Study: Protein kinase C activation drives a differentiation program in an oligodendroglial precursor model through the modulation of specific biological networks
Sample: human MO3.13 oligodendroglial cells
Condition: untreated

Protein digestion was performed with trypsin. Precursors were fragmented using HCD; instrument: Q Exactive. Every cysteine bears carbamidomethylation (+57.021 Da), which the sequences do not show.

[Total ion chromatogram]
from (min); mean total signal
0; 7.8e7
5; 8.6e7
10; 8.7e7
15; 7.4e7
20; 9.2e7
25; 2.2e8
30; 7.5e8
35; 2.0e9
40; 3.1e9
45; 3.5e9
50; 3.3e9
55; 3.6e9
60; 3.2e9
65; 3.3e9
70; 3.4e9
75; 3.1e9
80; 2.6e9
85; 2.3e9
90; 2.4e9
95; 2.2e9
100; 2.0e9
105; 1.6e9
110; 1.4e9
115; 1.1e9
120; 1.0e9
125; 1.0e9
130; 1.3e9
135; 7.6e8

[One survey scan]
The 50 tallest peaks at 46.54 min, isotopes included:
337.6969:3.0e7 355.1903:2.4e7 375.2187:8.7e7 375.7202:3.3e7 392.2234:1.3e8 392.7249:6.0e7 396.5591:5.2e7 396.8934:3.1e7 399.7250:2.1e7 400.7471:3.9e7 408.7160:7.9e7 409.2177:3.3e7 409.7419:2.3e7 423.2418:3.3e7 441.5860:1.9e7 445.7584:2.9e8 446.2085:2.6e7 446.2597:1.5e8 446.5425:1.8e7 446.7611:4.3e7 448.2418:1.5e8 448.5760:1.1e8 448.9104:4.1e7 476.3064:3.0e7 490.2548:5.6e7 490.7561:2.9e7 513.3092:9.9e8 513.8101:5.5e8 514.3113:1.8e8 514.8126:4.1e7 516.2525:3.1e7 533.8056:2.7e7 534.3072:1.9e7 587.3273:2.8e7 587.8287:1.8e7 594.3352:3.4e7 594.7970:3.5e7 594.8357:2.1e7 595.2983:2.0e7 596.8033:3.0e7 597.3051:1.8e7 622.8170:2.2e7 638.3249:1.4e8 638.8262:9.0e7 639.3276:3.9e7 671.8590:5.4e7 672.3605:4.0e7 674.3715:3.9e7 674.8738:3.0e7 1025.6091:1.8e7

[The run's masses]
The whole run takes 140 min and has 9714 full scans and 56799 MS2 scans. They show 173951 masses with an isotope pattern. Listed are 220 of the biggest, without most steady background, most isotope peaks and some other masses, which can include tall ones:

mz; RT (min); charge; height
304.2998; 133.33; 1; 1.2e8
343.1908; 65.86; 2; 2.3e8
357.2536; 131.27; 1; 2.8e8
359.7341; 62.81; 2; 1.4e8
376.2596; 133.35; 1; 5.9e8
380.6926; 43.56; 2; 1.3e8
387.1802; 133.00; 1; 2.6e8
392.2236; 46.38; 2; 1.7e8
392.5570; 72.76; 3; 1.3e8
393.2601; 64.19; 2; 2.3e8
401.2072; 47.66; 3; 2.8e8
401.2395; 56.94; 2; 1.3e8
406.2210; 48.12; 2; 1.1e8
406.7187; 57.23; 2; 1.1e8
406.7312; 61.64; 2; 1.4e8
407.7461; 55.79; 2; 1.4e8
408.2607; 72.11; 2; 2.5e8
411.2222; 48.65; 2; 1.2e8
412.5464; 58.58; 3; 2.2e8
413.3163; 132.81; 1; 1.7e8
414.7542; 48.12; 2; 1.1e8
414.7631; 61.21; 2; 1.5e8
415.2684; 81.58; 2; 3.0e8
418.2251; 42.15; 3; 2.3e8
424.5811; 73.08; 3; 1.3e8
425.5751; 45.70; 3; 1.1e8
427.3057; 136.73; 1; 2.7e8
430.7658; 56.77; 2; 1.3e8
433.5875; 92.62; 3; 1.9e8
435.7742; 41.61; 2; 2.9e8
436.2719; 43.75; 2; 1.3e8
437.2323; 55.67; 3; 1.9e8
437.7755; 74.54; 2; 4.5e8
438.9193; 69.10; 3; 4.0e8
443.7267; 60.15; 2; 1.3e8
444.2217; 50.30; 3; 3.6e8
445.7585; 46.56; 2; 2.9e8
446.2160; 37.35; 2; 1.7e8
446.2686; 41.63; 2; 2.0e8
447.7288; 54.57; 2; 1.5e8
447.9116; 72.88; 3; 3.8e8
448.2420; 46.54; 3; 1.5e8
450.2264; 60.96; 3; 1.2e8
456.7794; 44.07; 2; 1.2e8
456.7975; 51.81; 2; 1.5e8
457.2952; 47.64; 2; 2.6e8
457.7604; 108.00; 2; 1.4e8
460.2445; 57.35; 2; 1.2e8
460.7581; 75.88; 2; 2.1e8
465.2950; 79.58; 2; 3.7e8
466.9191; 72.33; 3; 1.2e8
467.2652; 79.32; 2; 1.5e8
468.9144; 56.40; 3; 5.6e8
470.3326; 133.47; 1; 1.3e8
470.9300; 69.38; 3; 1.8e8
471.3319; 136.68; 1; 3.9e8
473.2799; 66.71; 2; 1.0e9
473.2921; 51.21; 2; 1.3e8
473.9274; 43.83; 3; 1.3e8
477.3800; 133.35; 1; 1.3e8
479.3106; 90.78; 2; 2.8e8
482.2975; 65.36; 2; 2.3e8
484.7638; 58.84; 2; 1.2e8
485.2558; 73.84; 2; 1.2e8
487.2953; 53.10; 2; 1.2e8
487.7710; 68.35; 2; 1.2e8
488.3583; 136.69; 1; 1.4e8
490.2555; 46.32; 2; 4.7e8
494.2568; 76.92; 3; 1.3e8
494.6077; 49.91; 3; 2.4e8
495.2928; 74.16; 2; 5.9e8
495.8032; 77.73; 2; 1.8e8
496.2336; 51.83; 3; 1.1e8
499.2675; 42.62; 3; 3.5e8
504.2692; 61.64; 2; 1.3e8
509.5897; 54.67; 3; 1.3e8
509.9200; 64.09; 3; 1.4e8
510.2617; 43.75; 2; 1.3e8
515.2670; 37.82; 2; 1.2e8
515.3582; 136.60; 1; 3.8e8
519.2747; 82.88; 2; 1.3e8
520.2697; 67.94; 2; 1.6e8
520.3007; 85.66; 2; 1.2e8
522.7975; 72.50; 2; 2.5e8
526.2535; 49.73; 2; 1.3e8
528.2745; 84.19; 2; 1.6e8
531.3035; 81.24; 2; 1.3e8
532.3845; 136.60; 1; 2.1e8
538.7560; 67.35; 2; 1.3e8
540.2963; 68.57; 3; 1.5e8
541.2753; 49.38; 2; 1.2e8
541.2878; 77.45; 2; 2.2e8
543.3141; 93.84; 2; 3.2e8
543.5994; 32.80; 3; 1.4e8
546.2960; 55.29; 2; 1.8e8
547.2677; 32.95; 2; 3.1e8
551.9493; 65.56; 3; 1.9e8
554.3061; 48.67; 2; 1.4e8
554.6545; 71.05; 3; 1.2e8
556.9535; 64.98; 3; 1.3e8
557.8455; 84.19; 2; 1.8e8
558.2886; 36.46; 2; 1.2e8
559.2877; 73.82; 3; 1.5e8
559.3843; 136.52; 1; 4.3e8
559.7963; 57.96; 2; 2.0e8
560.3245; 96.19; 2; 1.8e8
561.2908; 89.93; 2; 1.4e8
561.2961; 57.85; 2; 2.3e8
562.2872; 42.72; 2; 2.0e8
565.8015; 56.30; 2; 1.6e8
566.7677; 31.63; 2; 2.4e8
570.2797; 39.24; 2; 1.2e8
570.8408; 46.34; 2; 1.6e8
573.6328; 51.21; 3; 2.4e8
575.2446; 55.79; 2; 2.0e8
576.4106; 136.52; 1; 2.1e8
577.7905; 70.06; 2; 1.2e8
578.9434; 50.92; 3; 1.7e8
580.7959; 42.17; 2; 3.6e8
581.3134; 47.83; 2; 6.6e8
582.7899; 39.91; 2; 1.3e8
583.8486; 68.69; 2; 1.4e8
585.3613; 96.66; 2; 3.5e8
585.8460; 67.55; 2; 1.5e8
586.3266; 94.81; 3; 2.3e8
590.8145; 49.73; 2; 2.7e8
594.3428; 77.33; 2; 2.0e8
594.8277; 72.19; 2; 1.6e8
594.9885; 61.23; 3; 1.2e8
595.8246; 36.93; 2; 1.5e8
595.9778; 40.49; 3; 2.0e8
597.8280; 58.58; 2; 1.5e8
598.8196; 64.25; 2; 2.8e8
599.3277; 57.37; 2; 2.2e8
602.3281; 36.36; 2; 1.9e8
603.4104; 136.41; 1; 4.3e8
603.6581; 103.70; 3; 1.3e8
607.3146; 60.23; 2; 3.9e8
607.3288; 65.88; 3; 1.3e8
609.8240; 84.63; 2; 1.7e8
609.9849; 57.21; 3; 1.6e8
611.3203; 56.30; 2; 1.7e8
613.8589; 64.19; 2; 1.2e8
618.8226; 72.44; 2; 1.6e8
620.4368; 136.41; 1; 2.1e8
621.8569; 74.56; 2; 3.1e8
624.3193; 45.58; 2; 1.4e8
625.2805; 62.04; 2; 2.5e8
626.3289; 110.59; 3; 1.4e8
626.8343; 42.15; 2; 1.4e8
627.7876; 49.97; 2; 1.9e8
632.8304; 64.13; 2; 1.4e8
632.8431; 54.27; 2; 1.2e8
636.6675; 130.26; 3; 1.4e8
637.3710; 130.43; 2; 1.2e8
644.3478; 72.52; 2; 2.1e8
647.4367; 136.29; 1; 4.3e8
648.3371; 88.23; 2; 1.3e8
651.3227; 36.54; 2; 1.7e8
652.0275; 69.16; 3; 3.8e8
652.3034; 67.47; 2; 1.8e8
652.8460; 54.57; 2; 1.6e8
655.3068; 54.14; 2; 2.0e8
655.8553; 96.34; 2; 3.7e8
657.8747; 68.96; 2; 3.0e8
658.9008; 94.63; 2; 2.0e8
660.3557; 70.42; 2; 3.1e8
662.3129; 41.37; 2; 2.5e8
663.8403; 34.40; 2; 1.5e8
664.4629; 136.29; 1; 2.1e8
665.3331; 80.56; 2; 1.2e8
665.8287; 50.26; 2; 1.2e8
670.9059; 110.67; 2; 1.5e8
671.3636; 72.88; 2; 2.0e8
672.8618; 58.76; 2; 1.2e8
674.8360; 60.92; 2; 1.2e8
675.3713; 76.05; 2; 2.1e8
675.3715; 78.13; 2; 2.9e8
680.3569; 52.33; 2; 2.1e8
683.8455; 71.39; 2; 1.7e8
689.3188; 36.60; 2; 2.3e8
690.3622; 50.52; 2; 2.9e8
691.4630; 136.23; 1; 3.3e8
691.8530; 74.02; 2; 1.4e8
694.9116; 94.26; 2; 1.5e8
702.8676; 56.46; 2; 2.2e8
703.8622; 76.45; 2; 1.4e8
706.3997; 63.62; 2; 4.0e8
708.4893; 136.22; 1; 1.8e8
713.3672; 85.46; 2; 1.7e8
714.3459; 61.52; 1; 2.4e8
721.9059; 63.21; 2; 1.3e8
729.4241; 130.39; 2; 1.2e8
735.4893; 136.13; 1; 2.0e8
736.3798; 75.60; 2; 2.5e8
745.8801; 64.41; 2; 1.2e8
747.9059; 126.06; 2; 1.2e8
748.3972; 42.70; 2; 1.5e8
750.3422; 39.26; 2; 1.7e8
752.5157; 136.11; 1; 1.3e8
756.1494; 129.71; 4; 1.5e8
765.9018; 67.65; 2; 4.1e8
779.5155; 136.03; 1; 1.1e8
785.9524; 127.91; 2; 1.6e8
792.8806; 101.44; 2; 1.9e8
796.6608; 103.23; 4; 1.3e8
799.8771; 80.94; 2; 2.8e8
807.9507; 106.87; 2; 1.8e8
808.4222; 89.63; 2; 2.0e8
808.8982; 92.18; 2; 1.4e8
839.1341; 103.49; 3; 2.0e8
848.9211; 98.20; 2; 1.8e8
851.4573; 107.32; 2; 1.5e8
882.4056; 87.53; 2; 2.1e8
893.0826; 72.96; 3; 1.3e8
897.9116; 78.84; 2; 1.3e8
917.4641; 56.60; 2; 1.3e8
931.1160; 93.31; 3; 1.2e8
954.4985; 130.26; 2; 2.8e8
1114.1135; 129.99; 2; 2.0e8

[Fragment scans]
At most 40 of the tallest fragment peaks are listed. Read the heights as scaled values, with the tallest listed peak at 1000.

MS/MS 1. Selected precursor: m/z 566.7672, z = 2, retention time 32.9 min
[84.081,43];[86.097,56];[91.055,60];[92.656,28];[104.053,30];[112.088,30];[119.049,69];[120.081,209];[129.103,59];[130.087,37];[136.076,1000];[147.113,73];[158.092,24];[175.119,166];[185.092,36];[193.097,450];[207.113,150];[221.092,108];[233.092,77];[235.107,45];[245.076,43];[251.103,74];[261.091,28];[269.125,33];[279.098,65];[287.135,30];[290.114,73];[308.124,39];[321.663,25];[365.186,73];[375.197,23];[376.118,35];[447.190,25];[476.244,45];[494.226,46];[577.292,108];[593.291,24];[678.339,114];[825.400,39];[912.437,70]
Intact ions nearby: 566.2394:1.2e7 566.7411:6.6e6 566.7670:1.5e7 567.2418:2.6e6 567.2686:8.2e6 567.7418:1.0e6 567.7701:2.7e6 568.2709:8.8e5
Candidate: GYSFTTTAER [0.99]
Peak annotations:
175.12  y1+
375.20  y3+
476.24  y4+
577.29  y5+
678.34  y6+
825.40  y7+
912.44  y8+
221.09  b2+
308.12  b3+
158.09  y1-NH3+
287.14  y2-NH3+
290.11  b3-H2O+
193.10  a2+
207.11  internal SF-CO
233.09  internal YS-H2O
235.11  internal SF
251.10  internal YS
112.09  imm R-NH3
120.08  imm F
136.08  imm Y

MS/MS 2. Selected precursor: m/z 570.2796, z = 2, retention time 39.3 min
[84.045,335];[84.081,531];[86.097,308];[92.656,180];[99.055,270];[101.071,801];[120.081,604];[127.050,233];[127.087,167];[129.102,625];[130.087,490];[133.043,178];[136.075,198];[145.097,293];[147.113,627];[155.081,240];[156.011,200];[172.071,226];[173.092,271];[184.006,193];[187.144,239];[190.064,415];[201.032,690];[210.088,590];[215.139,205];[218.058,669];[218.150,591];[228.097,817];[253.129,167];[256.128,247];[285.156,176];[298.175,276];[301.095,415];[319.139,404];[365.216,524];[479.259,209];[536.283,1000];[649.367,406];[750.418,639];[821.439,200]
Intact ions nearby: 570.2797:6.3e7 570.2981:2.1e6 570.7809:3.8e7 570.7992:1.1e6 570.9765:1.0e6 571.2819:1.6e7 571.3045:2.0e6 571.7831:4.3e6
Candidate: GCTATLGNFAK [0.99]
Peak annotations:
147.11  y1+
218.15  y2+
365.22  y3+
479.26  y4+
536.28  y5+
649.37  y6+
750.42  y7+
821.44  y8+
218.06  b2+
129.10  y1-H2O+
130.09  y1-NH3+
301.10  b3-H2O+
190.06  a2+
145.10  internal TA-CO
155.08  internal TA-H2O
172.07  internal GN
173.09  internal TA
187.14  internal TL-CO
215.14  internal TL
285.16  internal LGN
319.14  internal GNF
84.08  imm K-NH3
86.10  imm L/I
120.08  imm F
133.04  imm C(cam)

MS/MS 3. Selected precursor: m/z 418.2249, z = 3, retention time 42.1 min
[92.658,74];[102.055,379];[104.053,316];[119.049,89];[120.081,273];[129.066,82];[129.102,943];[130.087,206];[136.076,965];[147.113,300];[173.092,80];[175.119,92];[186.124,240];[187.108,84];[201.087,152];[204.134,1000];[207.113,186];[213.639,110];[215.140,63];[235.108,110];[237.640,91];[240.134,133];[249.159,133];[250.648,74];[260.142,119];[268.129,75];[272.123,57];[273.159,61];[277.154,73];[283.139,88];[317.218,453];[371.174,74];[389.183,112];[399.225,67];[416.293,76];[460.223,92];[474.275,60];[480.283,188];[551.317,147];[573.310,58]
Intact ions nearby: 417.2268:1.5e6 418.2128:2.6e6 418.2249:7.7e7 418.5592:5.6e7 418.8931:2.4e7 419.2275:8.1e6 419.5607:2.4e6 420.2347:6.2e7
Candidate: MKEIAEAYLGK [0.99]
Peak annotations:
147.11  y1+
204.13  y2+
317.22  y3+
480.28  y4+
551.32  y5+
260.14  b2+
389.18  b3+
573.31  b5+
129.10  y1-H2O+
130.09  y1-NH3+
186.12  y2-H2O+
187.11  y2-NH3+
371.17  b3-H2O+
173.09  internal AE-CO
201.09  internal AE
207.11  internal AY-CO
235.11  internal AY
249.16  internal YL-CO
272.12  internal AEA
277.15  internal YL
102.06  imm E
104.05  imm M
136.08  imm Y

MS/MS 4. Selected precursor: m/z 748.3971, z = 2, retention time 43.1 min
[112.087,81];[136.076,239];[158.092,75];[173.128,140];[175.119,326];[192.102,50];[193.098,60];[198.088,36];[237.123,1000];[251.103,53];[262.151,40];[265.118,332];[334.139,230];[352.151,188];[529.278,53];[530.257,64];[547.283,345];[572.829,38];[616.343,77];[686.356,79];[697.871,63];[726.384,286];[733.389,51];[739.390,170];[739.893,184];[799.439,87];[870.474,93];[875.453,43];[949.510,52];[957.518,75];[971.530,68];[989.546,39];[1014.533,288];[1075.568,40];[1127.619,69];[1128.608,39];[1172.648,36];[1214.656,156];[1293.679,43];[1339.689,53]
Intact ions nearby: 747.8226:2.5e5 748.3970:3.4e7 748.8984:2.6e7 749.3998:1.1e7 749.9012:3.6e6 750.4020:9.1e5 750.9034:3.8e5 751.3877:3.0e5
Candidate: TYSLGSALRPSTSR [0.90]
Peak annotations:
175.12  y1+
262.15  y2+
547.28  y5+
572.83  y11++
616.34  y12++
697.87  y13++
265.12  b2+
352.15  b3+
949.51  b9+
158.09  y1-NH3+
529.28  y5-H2O+
530.26  y5-NH3+
686.36  y6-NH3+
799.44  y7-NH3+
870.47  y8-NH3+
957.52  y9-NH3+
1014.53  y10-NH3+
1127.62  y11-NH3+
1214.66  y12-NH3+
334.14  b3-H2O+
237.12  a2+
739.39  p-H2O++
251.10  internal YS
112.09  imm R-NH3
136.08  imm Y
739.89  p-H2O++ M+1

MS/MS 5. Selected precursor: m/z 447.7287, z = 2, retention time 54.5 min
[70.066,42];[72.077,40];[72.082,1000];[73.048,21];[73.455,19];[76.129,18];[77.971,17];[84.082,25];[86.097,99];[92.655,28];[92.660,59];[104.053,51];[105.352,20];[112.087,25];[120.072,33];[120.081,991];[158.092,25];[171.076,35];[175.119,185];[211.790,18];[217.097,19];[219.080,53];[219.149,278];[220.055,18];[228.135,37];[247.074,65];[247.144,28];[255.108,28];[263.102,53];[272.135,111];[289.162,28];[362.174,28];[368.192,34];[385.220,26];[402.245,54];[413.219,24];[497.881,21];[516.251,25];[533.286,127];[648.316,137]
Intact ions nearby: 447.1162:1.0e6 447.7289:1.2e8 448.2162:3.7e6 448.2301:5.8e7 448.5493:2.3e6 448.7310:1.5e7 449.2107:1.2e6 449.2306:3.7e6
Candidate: VFDMLNR [0.99]
Peak annotations:
175.12  y1+
289.16  y2+
402.25  y3+
533.29  y4+
648.32  y5+
247.14  b2+
362.17  b3+
158.09  y1-NH3+
272.14  y2-NH3+
385.22  y3-NH3+
516.25  y4-NH3+
219.15  a2+
219.08  internal DM-CO
228.14  internal LN
247.07  internal DM
263.10  internal FD
72.08  imm V
86.10  imm L/I
104.05  imm M
112.09  imm R-NH3
120.08  imm F

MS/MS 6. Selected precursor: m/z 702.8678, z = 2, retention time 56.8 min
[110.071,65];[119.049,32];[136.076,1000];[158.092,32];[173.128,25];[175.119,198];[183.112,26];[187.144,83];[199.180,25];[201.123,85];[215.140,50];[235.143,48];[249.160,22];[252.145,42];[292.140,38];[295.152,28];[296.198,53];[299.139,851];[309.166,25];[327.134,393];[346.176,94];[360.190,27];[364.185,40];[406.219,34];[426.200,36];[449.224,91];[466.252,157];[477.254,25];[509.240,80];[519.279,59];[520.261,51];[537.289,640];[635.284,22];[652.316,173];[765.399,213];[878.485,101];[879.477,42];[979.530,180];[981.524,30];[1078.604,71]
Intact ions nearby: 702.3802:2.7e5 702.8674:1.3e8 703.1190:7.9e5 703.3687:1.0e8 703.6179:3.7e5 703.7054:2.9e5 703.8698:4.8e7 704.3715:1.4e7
Candidate: YYVTIIDAPGHR [0.99]
Peak annotations:
175.12  y1+
466.25  y4+
537.29  y5+
652.32  y6+
765.40  y7+
878.49  y8+
979.53  y9+
1078.60  y10+
327.13  b2+
426.20  b3+
158.09  y1-NH3+
295.15  y2-NH3+
449.22  y4-NH3+
520.26  y5-NH3+
635.28  y6-NH3+
509.24  b4-H2O+
299.14  a2+
173.13  internal VT-CO
183.11  internal VT-H2O
187.14  internal TI-CO
201.12  internal VT
215.14  internal TI
292.14  internal PGH
346.18  internal YVT-H2O
364.19  internal YVT
110.07  imm H
136.08  imm Y

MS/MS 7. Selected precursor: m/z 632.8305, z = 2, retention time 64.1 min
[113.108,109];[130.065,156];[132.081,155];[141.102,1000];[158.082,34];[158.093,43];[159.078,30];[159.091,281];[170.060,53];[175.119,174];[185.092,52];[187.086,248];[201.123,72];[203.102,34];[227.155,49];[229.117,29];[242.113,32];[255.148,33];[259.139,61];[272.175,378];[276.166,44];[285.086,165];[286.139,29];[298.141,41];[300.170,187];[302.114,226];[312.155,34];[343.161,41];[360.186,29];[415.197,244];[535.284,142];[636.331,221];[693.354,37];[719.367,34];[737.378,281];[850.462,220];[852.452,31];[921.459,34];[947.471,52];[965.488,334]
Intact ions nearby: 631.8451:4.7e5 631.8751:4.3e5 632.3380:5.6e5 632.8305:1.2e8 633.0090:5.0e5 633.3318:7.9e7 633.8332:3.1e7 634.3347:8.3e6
Candidate: LWDLTTGTTTR [0.99]
Peak annotations:
175.12  y1+
276.17  y2+
535.28  y5+
636.33  y6+
737.38  y7+
850.46  y8+
965.49  y9+
300.17  b2+
415.20  b3+
158.09  y1-NH3+
259.14  y2-NH3+
360.19  y3-NH3+
719.37  y7-H2O+
947.47  y9-H2O+
272.18  a2+
159.08  internal TG
185.09  internal TT-H2O
201.12  internal DL-CO
203.10  internal TT
229.12  internal DL
302.11  internal WD
159.09  imm W

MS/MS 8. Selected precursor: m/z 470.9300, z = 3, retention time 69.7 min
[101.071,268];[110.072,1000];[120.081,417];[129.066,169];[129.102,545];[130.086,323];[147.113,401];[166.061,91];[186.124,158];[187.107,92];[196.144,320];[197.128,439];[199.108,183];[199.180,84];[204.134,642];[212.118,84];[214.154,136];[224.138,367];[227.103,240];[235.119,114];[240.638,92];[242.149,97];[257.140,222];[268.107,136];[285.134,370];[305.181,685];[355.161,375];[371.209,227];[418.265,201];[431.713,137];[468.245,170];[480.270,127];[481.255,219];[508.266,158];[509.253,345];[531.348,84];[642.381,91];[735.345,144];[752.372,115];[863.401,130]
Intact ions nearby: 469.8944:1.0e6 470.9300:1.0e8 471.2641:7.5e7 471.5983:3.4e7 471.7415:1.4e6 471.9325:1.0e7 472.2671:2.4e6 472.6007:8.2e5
Candidate: QLFHPEQLITGK [0.75] / QIFHPEQLITGK [0.20]
Peak annotations, taking the likeliest candidate:
147.11  y1+
204.13  y2+
305.18  y3+
418.27  y4+
531.35  y5+
242.15  b2+
752.37  b6+
129.10  y1-H2O+
130.09  y1-NH3+
186.12  y2-H2O+
187.11  y2-NH3+
642.38  y6-NH3+
224.14  b2-H2O+
371.21  b3-H2O+
508.27  b4-H2O+
509.25  b4-NH3+
735.35  b6-NH3+
863.40  b7-NH3+
431.71  b7-H2O++
101.07  a1+
214.15  a2+
199.11  internal PE-CO
227.10  internal PE
235.12  internal HP
257.14  internal FH-CO
285.13  internal FH
355.16  internal PEQ
468.25  internal PEQL
110.07  imm H
120.08  imm F

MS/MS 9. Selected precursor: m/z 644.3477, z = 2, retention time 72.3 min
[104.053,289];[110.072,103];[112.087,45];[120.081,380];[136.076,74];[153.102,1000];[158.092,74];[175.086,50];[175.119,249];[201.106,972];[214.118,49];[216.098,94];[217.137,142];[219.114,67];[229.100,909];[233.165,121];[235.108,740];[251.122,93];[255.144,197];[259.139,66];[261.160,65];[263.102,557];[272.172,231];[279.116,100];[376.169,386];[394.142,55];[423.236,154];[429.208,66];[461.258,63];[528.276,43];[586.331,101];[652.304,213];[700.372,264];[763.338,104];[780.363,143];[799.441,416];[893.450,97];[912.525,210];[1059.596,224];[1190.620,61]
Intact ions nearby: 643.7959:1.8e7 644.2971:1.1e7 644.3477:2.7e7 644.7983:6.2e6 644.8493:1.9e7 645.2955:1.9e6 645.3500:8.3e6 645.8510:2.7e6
Candidate: PMFIVNTNVPR [0.99]
Peak annotations:
175.12  y1+
272.17  y2+
586.33  y5+
700.37  y6+
799.44  y7+
912.53  y8+
1059.60  y9+
229.10  b2+
376.17  b3+
158.09  y1-NH3+
255.14  y2-NH3+
201.11  a2+
214.12  internal VN
216.10  internal NT
233.17  internal FI-CO
251.12  internal MF-CO
261.16  internal FI
279.12  internal MF
429.21  internal VNTN
104.05  imm M
112.09  imm R-NH3
120.08  imm F
Likely also present: DFMIQGGDFTR, charge 2, m/z 643.80; its peaks: b2+ 263.10, b3+ 394.14, y3+ 423.24, y6+ 652.30, y7+ 780.36, y8+ 893.45

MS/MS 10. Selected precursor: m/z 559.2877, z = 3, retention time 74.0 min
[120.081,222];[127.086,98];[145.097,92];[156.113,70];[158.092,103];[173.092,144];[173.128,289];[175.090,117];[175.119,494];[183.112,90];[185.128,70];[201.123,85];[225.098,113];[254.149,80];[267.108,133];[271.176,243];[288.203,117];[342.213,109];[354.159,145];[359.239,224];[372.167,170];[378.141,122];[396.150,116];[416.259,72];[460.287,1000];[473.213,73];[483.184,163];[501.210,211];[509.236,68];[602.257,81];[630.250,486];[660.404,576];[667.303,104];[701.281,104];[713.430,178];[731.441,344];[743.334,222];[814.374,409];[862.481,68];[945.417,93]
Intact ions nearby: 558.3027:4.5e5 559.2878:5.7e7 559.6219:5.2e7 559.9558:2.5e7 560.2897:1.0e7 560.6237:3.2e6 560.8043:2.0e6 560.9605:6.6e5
Candidate: FSHEEIAMATVTALR [0.99]
Peak annotations:
175.12  y1+
288.20  y2+
359.24  y3+
460.29  y4+
660.40  y6+
731.44  y7+
862.48  y8+
372.17  b3+
501.21  b4+
630.25  b5+
743.33  b6+
814.37  b7+
945.42  b8+
473.21  b8++
158.09  y1-NH3+
271.18  y2-NH3+
342.21  y3-NH3+
713.43  y7-H2O+
354.16  b3-H2O+
602.26  a5+
145.10  internal AT-CO
173.09  internal AT
173.13  internal TV-CO
183.11  internal TV-H2O
185.13  internal IA
201.12  internal TV
225.10  internal SH
267.11  internal HE
378.14  internal HEE-H2O
396.15  internal HEE
483.18  internal SHEE
509.24  internal HEEI
120.08  imm F

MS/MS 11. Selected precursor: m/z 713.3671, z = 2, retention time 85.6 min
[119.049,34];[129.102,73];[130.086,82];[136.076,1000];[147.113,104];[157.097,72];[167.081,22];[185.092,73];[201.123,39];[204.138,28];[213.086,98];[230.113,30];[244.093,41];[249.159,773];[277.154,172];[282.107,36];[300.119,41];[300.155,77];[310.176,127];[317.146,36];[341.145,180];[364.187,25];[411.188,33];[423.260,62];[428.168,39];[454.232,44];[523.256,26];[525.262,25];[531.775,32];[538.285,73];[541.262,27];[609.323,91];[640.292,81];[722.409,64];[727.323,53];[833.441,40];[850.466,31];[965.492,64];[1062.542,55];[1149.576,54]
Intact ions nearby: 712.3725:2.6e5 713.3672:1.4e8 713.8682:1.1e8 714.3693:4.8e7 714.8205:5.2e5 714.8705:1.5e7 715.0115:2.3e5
Candidate: YISPDQLADLYK [0.99]
Peak annotations:
147.11  y1+
310.18  y2+
423.26  y3+
538.29  y4+
609.32  y5+
722.41  y6+
850.47  y7+
965.49  y8+
1062.54  y9+
531.78  y9++
1149.58  y10+
277.15  b2+
364.19  b3+
129.10  y1-H2O+
130.09  y1-NH3+
833.44  y7-NH3+
249.16  a2+
157.10  internal SP-CO
167.08  internal SP-H2O
185.09  internal SP
201.12  internal IS
213.09  internal PD
244.09  internal DQ
282.11  internal SPD-H2O
300.12  internal SPD
300.16  internal LAD
341.15  internal PDQ
454.23  internal PDQL
525.26  internal PDQLA
640.29  internal PDQLAD
136.08  imm Y

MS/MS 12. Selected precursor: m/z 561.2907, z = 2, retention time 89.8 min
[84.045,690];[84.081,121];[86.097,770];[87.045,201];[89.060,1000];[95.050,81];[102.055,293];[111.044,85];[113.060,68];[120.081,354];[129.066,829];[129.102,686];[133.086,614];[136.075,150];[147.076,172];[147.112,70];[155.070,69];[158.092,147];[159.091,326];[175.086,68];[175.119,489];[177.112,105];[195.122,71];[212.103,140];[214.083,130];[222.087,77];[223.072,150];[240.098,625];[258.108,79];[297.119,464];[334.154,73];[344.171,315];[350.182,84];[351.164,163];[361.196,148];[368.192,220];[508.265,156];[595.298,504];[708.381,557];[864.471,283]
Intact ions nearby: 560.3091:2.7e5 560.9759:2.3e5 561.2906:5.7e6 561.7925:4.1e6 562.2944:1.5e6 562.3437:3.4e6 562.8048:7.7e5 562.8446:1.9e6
Candidate: EQGVLSFWR [0.99]
Peak annotations:
175.12  y1+
361.20  y2+
508.27  y3+
595.30  y4+
708.38  y5+
864.47  y7+
258.11  b2+
158.09  y1-NH3+
344.17  y2-NH3+
240.10  b2-H2O+
297.12  b3-H2O+
102.06  a1+
334.15  internal FW
84.05  imm E-H2O
86.10  imm L/I
120.08  imm F
159.09  imm W

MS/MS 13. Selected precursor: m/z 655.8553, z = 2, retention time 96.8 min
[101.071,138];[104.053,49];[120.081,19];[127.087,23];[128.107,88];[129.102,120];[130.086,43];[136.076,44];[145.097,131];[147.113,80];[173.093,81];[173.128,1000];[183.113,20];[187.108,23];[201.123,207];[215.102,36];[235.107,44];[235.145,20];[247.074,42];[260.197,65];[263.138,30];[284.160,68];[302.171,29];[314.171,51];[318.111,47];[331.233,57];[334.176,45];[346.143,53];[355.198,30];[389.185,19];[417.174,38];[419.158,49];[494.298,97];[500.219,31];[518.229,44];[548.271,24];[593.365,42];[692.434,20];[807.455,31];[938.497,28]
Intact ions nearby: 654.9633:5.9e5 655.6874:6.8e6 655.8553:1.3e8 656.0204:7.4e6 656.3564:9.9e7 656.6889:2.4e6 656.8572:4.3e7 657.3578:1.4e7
Candidate: TVTAMDVVYALK [0.99]
Peak annotations:
147.11  y1+
260.20  y2+
331.23  y3+
494.30  y4+
593.37  y5+
692.43  y6+
807.46  y7+
938.50  y8+
201.12  b2+
302.17  b3+
129.10  y1-H2O+
130.09  y1-NH3+
183.11  b2-H2O+
284.16  b3-H2O+
355.20  b4-H2O+
173.13  a2+
145.10  internal TA-CO
173.09  internal TA
187.11  internal DV-CO
215.10  internal DV
235.11  internal YA
235.15  internal VY-CO
247.07  internal MD
263.14  internal VY
314.17  internal DVV
318.11  internal AMD
334.18  internal VYA
346.14  internal MDV
419.16  internal TAMD
104.05  imm M
136.08  imm Y

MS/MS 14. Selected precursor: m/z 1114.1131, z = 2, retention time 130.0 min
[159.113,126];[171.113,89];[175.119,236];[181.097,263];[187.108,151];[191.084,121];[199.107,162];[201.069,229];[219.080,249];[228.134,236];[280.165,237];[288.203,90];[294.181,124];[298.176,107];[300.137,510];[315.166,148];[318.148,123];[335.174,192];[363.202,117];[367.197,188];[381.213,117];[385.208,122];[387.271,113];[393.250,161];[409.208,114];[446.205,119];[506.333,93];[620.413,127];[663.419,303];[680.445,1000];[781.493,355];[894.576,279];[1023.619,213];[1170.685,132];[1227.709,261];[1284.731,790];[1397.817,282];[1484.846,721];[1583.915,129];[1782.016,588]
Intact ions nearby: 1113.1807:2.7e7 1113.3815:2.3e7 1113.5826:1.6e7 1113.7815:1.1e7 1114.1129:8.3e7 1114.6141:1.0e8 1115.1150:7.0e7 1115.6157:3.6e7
Candidate: MSVQPTVSLGGFEITPPVVLR [0.99]
Peak annotations:
175.12  y1+
288.20  y2+
387.27  y3+
680.45  y6+
781.49  y7+
894.58  y8+
1023.62  y9+
1170.69  y10+
1227.71  y11+
1284.73  y12+
1397.82  y13+
1484.85  y14+
1583.92  y15+
1782.02  y17+
219.08  b2+
318.15  b3+
446.21  b4+
663.42  y6-NH3+
201.07  b2-H2O+
300.14  b3-H2O+
191.08  a2+
159.11  internal SV-CO
171.11  internal LG
181.10  internal PT-H2O
187.11  internal SV
199.11  internal PT
228.13  internal VQ
280.17  internal PTV-H2O
294.18  internal PPV
298.18  internal PTV
315.17  internal SVQ
385.21  internal PTVS
393.25  internal PPVV
506.33  internal PPVVL

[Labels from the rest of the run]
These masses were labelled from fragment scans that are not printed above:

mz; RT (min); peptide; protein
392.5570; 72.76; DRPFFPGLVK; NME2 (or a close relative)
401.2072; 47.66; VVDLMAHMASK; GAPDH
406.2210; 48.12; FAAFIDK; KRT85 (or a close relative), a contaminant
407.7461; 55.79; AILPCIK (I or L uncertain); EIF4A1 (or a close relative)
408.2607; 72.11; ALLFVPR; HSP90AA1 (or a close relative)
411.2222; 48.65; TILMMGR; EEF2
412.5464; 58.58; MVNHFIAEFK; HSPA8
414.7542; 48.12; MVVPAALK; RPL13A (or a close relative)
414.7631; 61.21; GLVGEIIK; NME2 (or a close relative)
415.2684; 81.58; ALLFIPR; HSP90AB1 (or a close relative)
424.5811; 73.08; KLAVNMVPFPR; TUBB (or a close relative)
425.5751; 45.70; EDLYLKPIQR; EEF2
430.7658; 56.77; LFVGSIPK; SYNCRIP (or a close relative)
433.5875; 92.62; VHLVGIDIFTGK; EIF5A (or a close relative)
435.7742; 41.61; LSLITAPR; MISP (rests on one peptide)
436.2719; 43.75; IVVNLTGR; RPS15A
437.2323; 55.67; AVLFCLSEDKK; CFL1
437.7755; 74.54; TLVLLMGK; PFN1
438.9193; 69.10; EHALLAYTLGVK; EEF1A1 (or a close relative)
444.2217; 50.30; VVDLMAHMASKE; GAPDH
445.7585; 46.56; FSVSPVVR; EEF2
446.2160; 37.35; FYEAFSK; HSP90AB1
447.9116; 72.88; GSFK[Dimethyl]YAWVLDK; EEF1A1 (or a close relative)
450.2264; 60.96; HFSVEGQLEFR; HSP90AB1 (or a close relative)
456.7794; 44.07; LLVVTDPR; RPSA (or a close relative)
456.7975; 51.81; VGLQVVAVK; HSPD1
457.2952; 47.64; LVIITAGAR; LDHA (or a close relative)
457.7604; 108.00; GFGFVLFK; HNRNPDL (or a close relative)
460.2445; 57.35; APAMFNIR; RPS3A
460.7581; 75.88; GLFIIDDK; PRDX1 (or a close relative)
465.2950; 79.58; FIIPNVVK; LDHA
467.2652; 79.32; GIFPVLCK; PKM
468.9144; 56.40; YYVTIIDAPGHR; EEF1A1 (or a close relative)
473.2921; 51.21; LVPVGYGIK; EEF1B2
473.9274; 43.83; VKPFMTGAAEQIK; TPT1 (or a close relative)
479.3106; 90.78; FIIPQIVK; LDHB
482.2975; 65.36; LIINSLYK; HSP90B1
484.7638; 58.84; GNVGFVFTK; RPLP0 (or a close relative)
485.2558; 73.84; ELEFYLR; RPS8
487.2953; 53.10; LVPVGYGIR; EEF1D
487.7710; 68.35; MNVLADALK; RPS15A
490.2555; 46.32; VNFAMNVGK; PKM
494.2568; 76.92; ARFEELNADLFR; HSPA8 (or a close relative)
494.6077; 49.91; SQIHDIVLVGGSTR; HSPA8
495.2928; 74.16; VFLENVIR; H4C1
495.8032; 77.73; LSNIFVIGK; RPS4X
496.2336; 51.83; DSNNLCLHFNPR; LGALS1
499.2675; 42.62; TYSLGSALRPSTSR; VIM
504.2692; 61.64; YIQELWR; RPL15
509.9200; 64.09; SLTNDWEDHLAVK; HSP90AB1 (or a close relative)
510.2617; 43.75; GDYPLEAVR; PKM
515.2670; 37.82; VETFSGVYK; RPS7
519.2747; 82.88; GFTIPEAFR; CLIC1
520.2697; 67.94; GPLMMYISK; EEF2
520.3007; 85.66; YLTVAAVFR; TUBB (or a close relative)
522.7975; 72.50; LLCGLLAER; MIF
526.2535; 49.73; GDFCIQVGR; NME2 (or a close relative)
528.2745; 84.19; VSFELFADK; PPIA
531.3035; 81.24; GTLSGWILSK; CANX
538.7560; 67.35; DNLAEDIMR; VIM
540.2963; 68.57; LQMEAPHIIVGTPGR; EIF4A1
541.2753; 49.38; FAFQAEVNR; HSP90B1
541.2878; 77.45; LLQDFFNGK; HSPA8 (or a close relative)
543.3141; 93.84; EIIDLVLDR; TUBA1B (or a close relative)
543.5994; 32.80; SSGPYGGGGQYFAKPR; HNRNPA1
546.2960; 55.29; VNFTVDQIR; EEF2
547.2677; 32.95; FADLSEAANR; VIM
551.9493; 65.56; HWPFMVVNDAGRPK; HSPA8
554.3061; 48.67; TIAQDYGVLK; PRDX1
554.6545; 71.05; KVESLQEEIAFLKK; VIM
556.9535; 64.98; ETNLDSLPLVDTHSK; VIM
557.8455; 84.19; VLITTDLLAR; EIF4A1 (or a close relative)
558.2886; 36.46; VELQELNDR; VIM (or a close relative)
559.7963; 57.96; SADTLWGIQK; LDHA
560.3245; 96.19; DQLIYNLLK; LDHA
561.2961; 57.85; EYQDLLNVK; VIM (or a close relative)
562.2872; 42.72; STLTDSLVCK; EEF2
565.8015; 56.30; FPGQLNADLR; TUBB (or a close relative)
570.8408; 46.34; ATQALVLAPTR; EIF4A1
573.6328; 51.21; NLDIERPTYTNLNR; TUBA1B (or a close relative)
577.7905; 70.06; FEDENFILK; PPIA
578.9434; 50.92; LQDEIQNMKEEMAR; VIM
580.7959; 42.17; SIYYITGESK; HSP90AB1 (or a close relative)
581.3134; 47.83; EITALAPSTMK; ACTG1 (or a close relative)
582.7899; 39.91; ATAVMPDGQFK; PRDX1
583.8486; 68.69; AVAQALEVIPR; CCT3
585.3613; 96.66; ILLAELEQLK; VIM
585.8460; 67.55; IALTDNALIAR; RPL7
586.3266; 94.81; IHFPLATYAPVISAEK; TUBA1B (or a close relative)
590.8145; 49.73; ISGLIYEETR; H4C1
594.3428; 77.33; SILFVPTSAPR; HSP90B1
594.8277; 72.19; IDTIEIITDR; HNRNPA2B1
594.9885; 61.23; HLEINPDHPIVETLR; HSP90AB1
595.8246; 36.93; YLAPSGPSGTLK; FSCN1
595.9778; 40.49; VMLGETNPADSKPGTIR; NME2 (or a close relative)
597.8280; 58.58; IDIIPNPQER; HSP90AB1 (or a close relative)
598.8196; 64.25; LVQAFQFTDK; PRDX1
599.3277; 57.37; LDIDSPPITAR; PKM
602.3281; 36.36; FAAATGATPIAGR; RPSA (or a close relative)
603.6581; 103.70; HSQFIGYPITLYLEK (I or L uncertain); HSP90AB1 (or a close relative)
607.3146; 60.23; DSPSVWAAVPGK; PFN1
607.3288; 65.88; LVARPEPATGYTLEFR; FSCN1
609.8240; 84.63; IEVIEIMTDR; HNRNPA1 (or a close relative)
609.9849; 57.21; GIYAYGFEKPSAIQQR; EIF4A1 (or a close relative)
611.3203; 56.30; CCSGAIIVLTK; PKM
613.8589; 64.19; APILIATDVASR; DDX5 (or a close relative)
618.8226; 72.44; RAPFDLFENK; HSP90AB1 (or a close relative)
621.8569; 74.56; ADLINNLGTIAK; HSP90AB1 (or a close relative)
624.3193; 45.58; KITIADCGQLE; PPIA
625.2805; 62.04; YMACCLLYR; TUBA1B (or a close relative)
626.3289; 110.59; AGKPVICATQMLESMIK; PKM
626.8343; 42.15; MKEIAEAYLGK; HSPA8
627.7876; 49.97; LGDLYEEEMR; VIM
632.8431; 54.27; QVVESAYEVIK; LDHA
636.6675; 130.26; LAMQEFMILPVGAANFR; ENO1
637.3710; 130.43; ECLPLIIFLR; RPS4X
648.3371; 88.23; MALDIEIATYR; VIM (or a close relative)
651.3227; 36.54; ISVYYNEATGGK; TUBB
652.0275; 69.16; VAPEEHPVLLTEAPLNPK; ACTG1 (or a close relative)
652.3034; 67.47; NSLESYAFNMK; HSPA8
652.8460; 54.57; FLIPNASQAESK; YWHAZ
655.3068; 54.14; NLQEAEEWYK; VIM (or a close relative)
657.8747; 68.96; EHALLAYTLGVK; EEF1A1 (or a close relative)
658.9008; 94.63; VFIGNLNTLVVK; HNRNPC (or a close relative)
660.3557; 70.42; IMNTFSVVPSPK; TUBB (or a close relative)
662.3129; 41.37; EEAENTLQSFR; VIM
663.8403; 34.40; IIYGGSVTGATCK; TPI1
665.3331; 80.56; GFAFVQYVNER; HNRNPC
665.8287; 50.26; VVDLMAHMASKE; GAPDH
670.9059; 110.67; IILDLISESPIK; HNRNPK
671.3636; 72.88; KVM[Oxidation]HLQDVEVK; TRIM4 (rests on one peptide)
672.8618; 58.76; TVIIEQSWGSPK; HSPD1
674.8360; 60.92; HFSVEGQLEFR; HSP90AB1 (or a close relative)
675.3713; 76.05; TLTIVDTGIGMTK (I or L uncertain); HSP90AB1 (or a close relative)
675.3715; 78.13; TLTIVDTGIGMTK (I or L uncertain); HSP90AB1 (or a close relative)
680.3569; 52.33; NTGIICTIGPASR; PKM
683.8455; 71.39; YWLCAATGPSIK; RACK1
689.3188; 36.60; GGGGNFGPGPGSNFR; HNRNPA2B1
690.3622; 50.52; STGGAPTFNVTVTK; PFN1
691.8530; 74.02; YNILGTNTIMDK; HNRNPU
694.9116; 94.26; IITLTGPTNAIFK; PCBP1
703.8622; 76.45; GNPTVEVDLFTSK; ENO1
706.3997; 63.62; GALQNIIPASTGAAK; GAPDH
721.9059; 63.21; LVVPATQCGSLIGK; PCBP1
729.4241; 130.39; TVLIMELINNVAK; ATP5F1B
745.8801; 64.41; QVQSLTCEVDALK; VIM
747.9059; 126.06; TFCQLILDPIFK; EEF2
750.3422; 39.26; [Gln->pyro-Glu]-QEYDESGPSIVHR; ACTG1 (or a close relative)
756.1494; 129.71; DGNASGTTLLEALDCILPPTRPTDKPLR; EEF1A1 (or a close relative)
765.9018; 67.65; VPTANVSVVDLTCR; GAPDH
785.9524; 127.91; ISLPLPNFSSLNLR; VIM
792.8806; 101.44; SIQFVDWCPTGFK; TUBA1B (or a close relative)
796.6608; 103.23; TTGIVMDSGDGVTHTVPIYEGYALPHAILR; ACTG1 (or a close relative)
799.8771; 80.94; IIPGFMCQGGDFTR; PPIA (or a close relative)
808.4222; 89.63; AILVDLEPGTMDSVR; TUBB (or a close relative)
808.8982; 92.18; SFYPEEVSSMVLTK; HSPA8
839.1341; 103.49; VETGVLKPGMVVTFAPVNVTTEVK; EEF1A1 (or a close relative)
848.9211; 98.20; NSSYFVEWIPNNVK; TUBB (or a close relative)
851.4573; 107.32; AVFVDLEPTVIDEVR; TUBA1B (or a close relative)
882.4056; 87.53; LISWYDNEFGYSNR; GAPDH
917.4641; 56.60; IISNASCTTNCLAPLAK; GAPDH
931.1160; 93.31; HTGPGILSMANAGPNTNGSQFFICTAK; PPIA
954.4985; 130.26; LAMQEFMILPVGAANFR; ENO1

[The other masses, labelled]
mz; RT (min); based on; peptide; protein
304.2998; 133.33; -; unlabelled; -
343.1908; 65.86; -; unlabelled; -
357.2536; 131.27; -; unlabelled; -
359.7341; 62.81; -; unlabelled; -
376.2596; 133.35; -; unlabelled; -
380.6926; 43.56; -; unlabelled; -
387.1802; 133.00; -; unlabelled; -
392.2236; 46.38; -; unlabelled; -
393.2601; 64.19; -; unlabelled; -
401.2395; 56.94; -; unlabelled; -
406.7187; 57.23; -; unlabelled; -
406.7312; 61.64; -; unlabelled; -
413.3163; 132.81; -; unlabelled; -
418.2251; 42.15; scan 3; MKEIAEAYLGK; HSPA8
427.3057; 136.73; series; probably a PEG-type polymer or detergent, one of a series 44.026 Da apart in neutral mass; -
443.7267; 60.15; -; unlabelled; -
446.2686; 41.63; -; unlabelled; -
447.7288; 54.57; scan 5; VFDMLNR; EIF4A1 (or a close relative)
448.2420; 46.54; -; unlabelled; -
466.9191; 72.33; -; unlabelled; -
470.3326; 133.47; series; probably a PEG-type polymer or detergent, one of a series 44.026 Da apart in neutral mass; -
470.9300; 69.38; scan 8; QLFHPEQLITGK (I or L uncertain); TUBA1B (or a close relative)
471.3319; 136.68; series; probably a PEG-type polymer or detergent, one of a series 44.026 Da apart in neutral mass; -
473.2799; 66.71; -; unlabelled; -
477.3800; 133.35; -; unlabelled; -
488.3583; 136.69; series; probably a PEG-type polymer or detergent, one of a series 44.026 Da apart in neutral mass; -
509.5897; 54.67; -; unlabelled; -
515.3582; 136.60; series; probably a PEG-type polymer or detergent, one of a series 44.026 Da apart in neutral mass; -
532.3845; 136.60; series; probably a PEG-type polymer or detergent, one of a series 44.026 Da apart in neutral mass; -
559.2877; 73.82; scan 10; FSHEEIAMATVTALR; ALDOA
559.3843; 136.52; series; probably a PEG-type polymer or detergent, one of a series 44.026 Da apart in neutral mass; -
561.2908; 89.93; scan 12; EQGVLSFWR; SLC25A5 (or a close relative)
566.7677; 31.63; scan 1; GYSFTTTAER; ACTG1 (or a close relative)
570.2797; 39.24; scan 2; GCTATLGNFAK; RPS2
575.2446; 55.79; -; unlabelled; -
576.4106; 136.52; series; probably a PEG-type polymer or detergent, one of a series 44.026 Da apart in neutral mass; -
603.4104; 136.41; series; probably a PEG-type polymer or detergent, one of a series 44.026 Da apart in neutral mass; -
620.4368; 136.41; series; probably a PEG-type polymer or detergent, one of a series 44.026 Da apart in neutral mass; -
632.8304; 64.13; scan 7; LWDLTTGTTTR; RACK1
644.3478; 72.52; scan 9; PMFIVNTNVPR; MIF
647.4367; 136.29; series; probably a PEG-type polymer or detergent, one of a series 44.026 Da apart in neutral mass; -
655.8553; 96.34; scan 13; TVTAMDVVYALK; H4C1
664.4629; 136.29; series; probably a PEG-type polymer or detergent, one of a series 44.026 Da apart in neutral mass; -
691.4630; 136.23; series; probably a PEG-type polymer or detergent, one of a series 44.026 Da apart in neutral mass; -
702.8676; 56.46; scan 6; YYVTIIDAPGHR; EEF1A1 (or a close relative)
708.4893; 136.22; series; probably a PEG-type polymer or detergent, one of a series 44.026 Da apart in neutral mass; -
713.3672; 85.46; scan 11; YISPDQLADLYK; ENO1
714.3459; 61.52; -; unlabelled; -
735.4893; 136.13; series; probably a PEG-type polymer or detergent, one of a series 44.026 Da apart in neutral mass; -
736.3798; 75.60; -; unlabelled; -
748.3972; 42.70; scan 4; TYSLGSALRPSTSR; VIM
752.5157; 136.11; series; probably a PEG-type polymer or detergent, one of a series 44.026 Da apart in neutral mass; -
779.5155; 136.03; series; probably a PEG-type polymer or detergent, one of a series 44.026 Da apart in neutral mass; -
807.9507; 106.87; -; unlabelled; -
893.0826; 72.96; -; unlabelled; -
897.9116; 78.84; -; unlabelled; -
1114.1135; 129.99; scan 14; MSVQPTVSLGGFEITPPVVLR; NPM1

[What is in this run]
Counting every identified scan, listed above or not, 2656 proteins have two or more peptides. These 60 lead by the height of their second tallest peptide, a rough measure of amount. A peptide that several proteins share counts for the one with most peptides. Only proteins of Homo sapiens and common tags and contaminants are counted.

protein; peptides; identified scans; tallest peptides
Elongation factor 1-alpha 1 (EEF1A1, P68104) (or a close relative); 35; 177; 1.0e9 7.1e8 5.6e8
Actin, cytoplasmic 2 (ACTG1, P63261); 39; 326; 6.6e8 6.4e8 5.9e8
Histone H4 (H4C1, P62805); 11; 56; 6.7e8 5.9e8 3.7e8
Glyceraldehyde-3-phosphate dehydrogenase (GAPDH, P04406); 22; 143; 4.1e8 4.0e8 3.6e8
Profilin-1 (PFN1, P07737); 11; 58; 4.5e8 3.9e8 2.9e8
Tubulin beta chain (TUBB, P07437); 39; 212; 4.5e8 3.6e8 3.1e8
Vimentin (VIM, P08670); 38; 198; 3.7e8 3.5e8 3.5e8
Heat shock protein HSP 90-beta (HSP90AB1, P08238); 44; 252; 3.6e8 3.1e8 3.0e8
L-lactate dehydrogenase A chain (LDHA, P00338); 20; 61; 3.7e8 2.6e8 2.0e8
Tubulin alpha-1B chain (TUBA1B, P68363) (or a close relative); 35; 200; 3.2e8 2.5e8 2.4e8
Heat shock cognate 71 kDa protein (HSPA8, P11142); 35; 187; 3.3e8 2.4e8 2.3e8
Peroxiredoxin-1 (PRDX1, Q06830); 14; 55; 2.8e8 2.3e8 2.1e8
Pyruvate kinase PKM (PKM, P14618); 37; 142; 4.7e8 2.2e8 2.1e8
Histone H2B type 3-B (H2BC26, Q8N257) (or a close relative); 5; 15; 2.5e8 2.2e8 2.4e7
Macrophage migration inhibitory factor (MIF, P14174); 4; 8; 2.5e8 2.1e8 4.0e6
Elongation factor 2 (EEF2, P13639); 41; 117; 2.9e8 2.0e8 1.8e8
Endoplasmin (HSP90B1, P14625); 28; 88; 2.3e8 2.0e8 1.2e8
Isoform 3 of Nucleoside diphosphate kinase B (NME2, P22392-2) (or a close relative); 15; 54; 2.7e8 2.0e8 1.5e8
14-3-3 protein epsilon (YWHAE, P62258); 11; 31; 3.1e8 1.9e8 4.4e7
Alpha-enolase (ENO1, P06733); 20; 122; 2.8e8 1.7e8 1.4e8
Eukaryotic initiation factor 4A-I (EIF4A1, P60842); 23; 107; 1.8e8 1.6e8 1.6e8
Heterogeneous nuclear ribonucleoproteins A2/B1 (HNRNPA2B1, P22626); 17; 72; 2.3e8 1.6e8 1.1e8
Peptidyl-prolyl cis-trans isomerase A (PPIA, P62937); 13; 67; 2.8e8 1.6e8 1.5e8
Triosephosphate isomerase (TPI1, P60174); 16; 60; 1.5e8 1.5e8 1.1e8
Heterogeneous nuclear ribonucleoprotein A1 (HNRNPA1, P09651); 20; 138; 1.7e8 1.4e8 1.1e8
Small ribosomal subunit protein RACK1 (RACK1, P63244); 22; 92; 1.7e8 1.4e8 1.1e8
Poly(rC)-binding protein 1 (PCBP1, Q15365); 13; 43; 1.5e8 1.3e8 5.0e7
Fascin (FSCN1, Q16658); 15; 36; 1.5e8 1.3e8 1.1e8
60 kDa heat shock protein, mitochondrial (HSPD1, P10809); 34; 126; 1.5e8 1.2e8 1.1e8
Heterogeneous nuclear ribonucleoproteins C1/C2 (HNRNPC, P07910); 9; 39; 2.0e8 1.2e8 7.7e7
Small ribosomal subunit protein uS2 (RPSA, P08865); 13; 36; 1.9e8 1.2e8 8.9e7
Small ribosomal subunit protein eS1 (RPS3A, P61247); 10; 33; 1.2e8 1.2e8 1.0e8
Peptidyl-prolyl cis-trans isomerase B (PPIB, P23284); 11; 30; 1.5e8 1.2e8 1.1e8
Small ribosomal subunit protein eS4, X isoform (RPS4X, P62701); 8; 27; 1.8e8 1.2e8 1.0e8
Heterogeneous nuclear ribonucleoprotein D-like (HNRNPDL, O14979); 12; 24; 1.4e8 1.2e8 3.6e7
Small ribosomal subunit protein uS8 (RPS15A, P62244); 7; 23; 1.3e8 1.2e8 1.1e8
Fructose-bisphosphate aldolase A (ALDOA, P04075); 18; 80; 1.5e8 1.1e8 9.4e7
Poly(rC)-binding protein 2 (PCBP2, Q15366); 10; 26; 1.1e8 1.1e8 3.7e7
Small ribosomal subunit protein uS5 (RPS2, P15880); 8; 24; 1.2e8 1.1e8 9.6e7
Elongation factor 1-gamma (EEF1G, P26641); 20; 56; 1.0e8 1.0e8 7.6e7
Nucleophosmin (NPM1, P06748); 9; 49; 2.0e8 1.0e8 2.5e7
Adenosylhomocysteinase (AHCY, P23526); 15; 32; 1.3e8 1.0e8 9.7e7
Cofilin-1 (CFL1, P23528); 12; 42; 1.9e8 9.8e7 9.7e7
T-complex protein 1 subunit gamma (CCT3, P49368); 25; 56; 1.4e8 9.4e7 9.3e7
Heterogeneous nuclear ribonucleoprotein U (HNRNPU, Q00839); 20; 44; 1.4e8 9.4e7 7.0e7
L-lactate dehydrogenase B chain (LDHB, P07195); 11; 30; 2.8e8 9.3e7 8.6e7
Small ribosomal subunit protein uS9 (RPS16, P62249); 7; 18; 9.4e7 9.3e7 7.6e7
Small ribosomal subunit protein uS4 (RPS9, P46781); 9; 20; 1.1e8 8.9e7 7.1e7
Heat shock protein HSP 90-alpha (HSP90AA1, P07900); 26; 128; 2.5e8 8.8e7 8.5e7
T-complex protein 1 subunit epsilon (CCT5, P48643); 26; 72; 9.0e7 8.8e7 4.8e7
Probable ATP-dependent RNA helicase DDX5 (DDX5, P17844); 26; 59; 1.2e8 8.7e7 7.0e7
Small ribosomal subunit protein uS3 (RPS3, P23396); 15; 41; 9.5e7 8.7e7 6.4e7
Large ribosomal subunit protein eL14 (RPL14, P50914); 4; 14; 9.6e7 8.7e7 8.1e7
ATP synthase F(1) complex subunit beta, mitochondrial (ATP5F1B, P06576); 20; 57; 1.2e8 8.5e7 6.7e7
ADP/ATP translocase 2 (SLC25A5, P05141); 12; 28; 1.4e8 8.4e7 5.9e7
Thioredoxin (TXN, P10599); 4; 8; 8.8e7 8.4e7 2.8e7
Large ribosomal subunit protein uL10 (RPLP0, P05388); 11; 26; 1.2e8 8.3e7 5.5e7
Large ribosomal subunit protein uL30 (RPL7, P18124); 13; 26; 1.5e8 8.2e7 8.1e7
Peroxiredoxin-2 (PRDX2, P32119); 7; 15; 8.8e7 8.2e7 4.7e7
Heterogeneous nuclear ribonucleoprotein K (HNRNPK, P61978); 12; 46; 1.5e8 8.1e7 5.3e7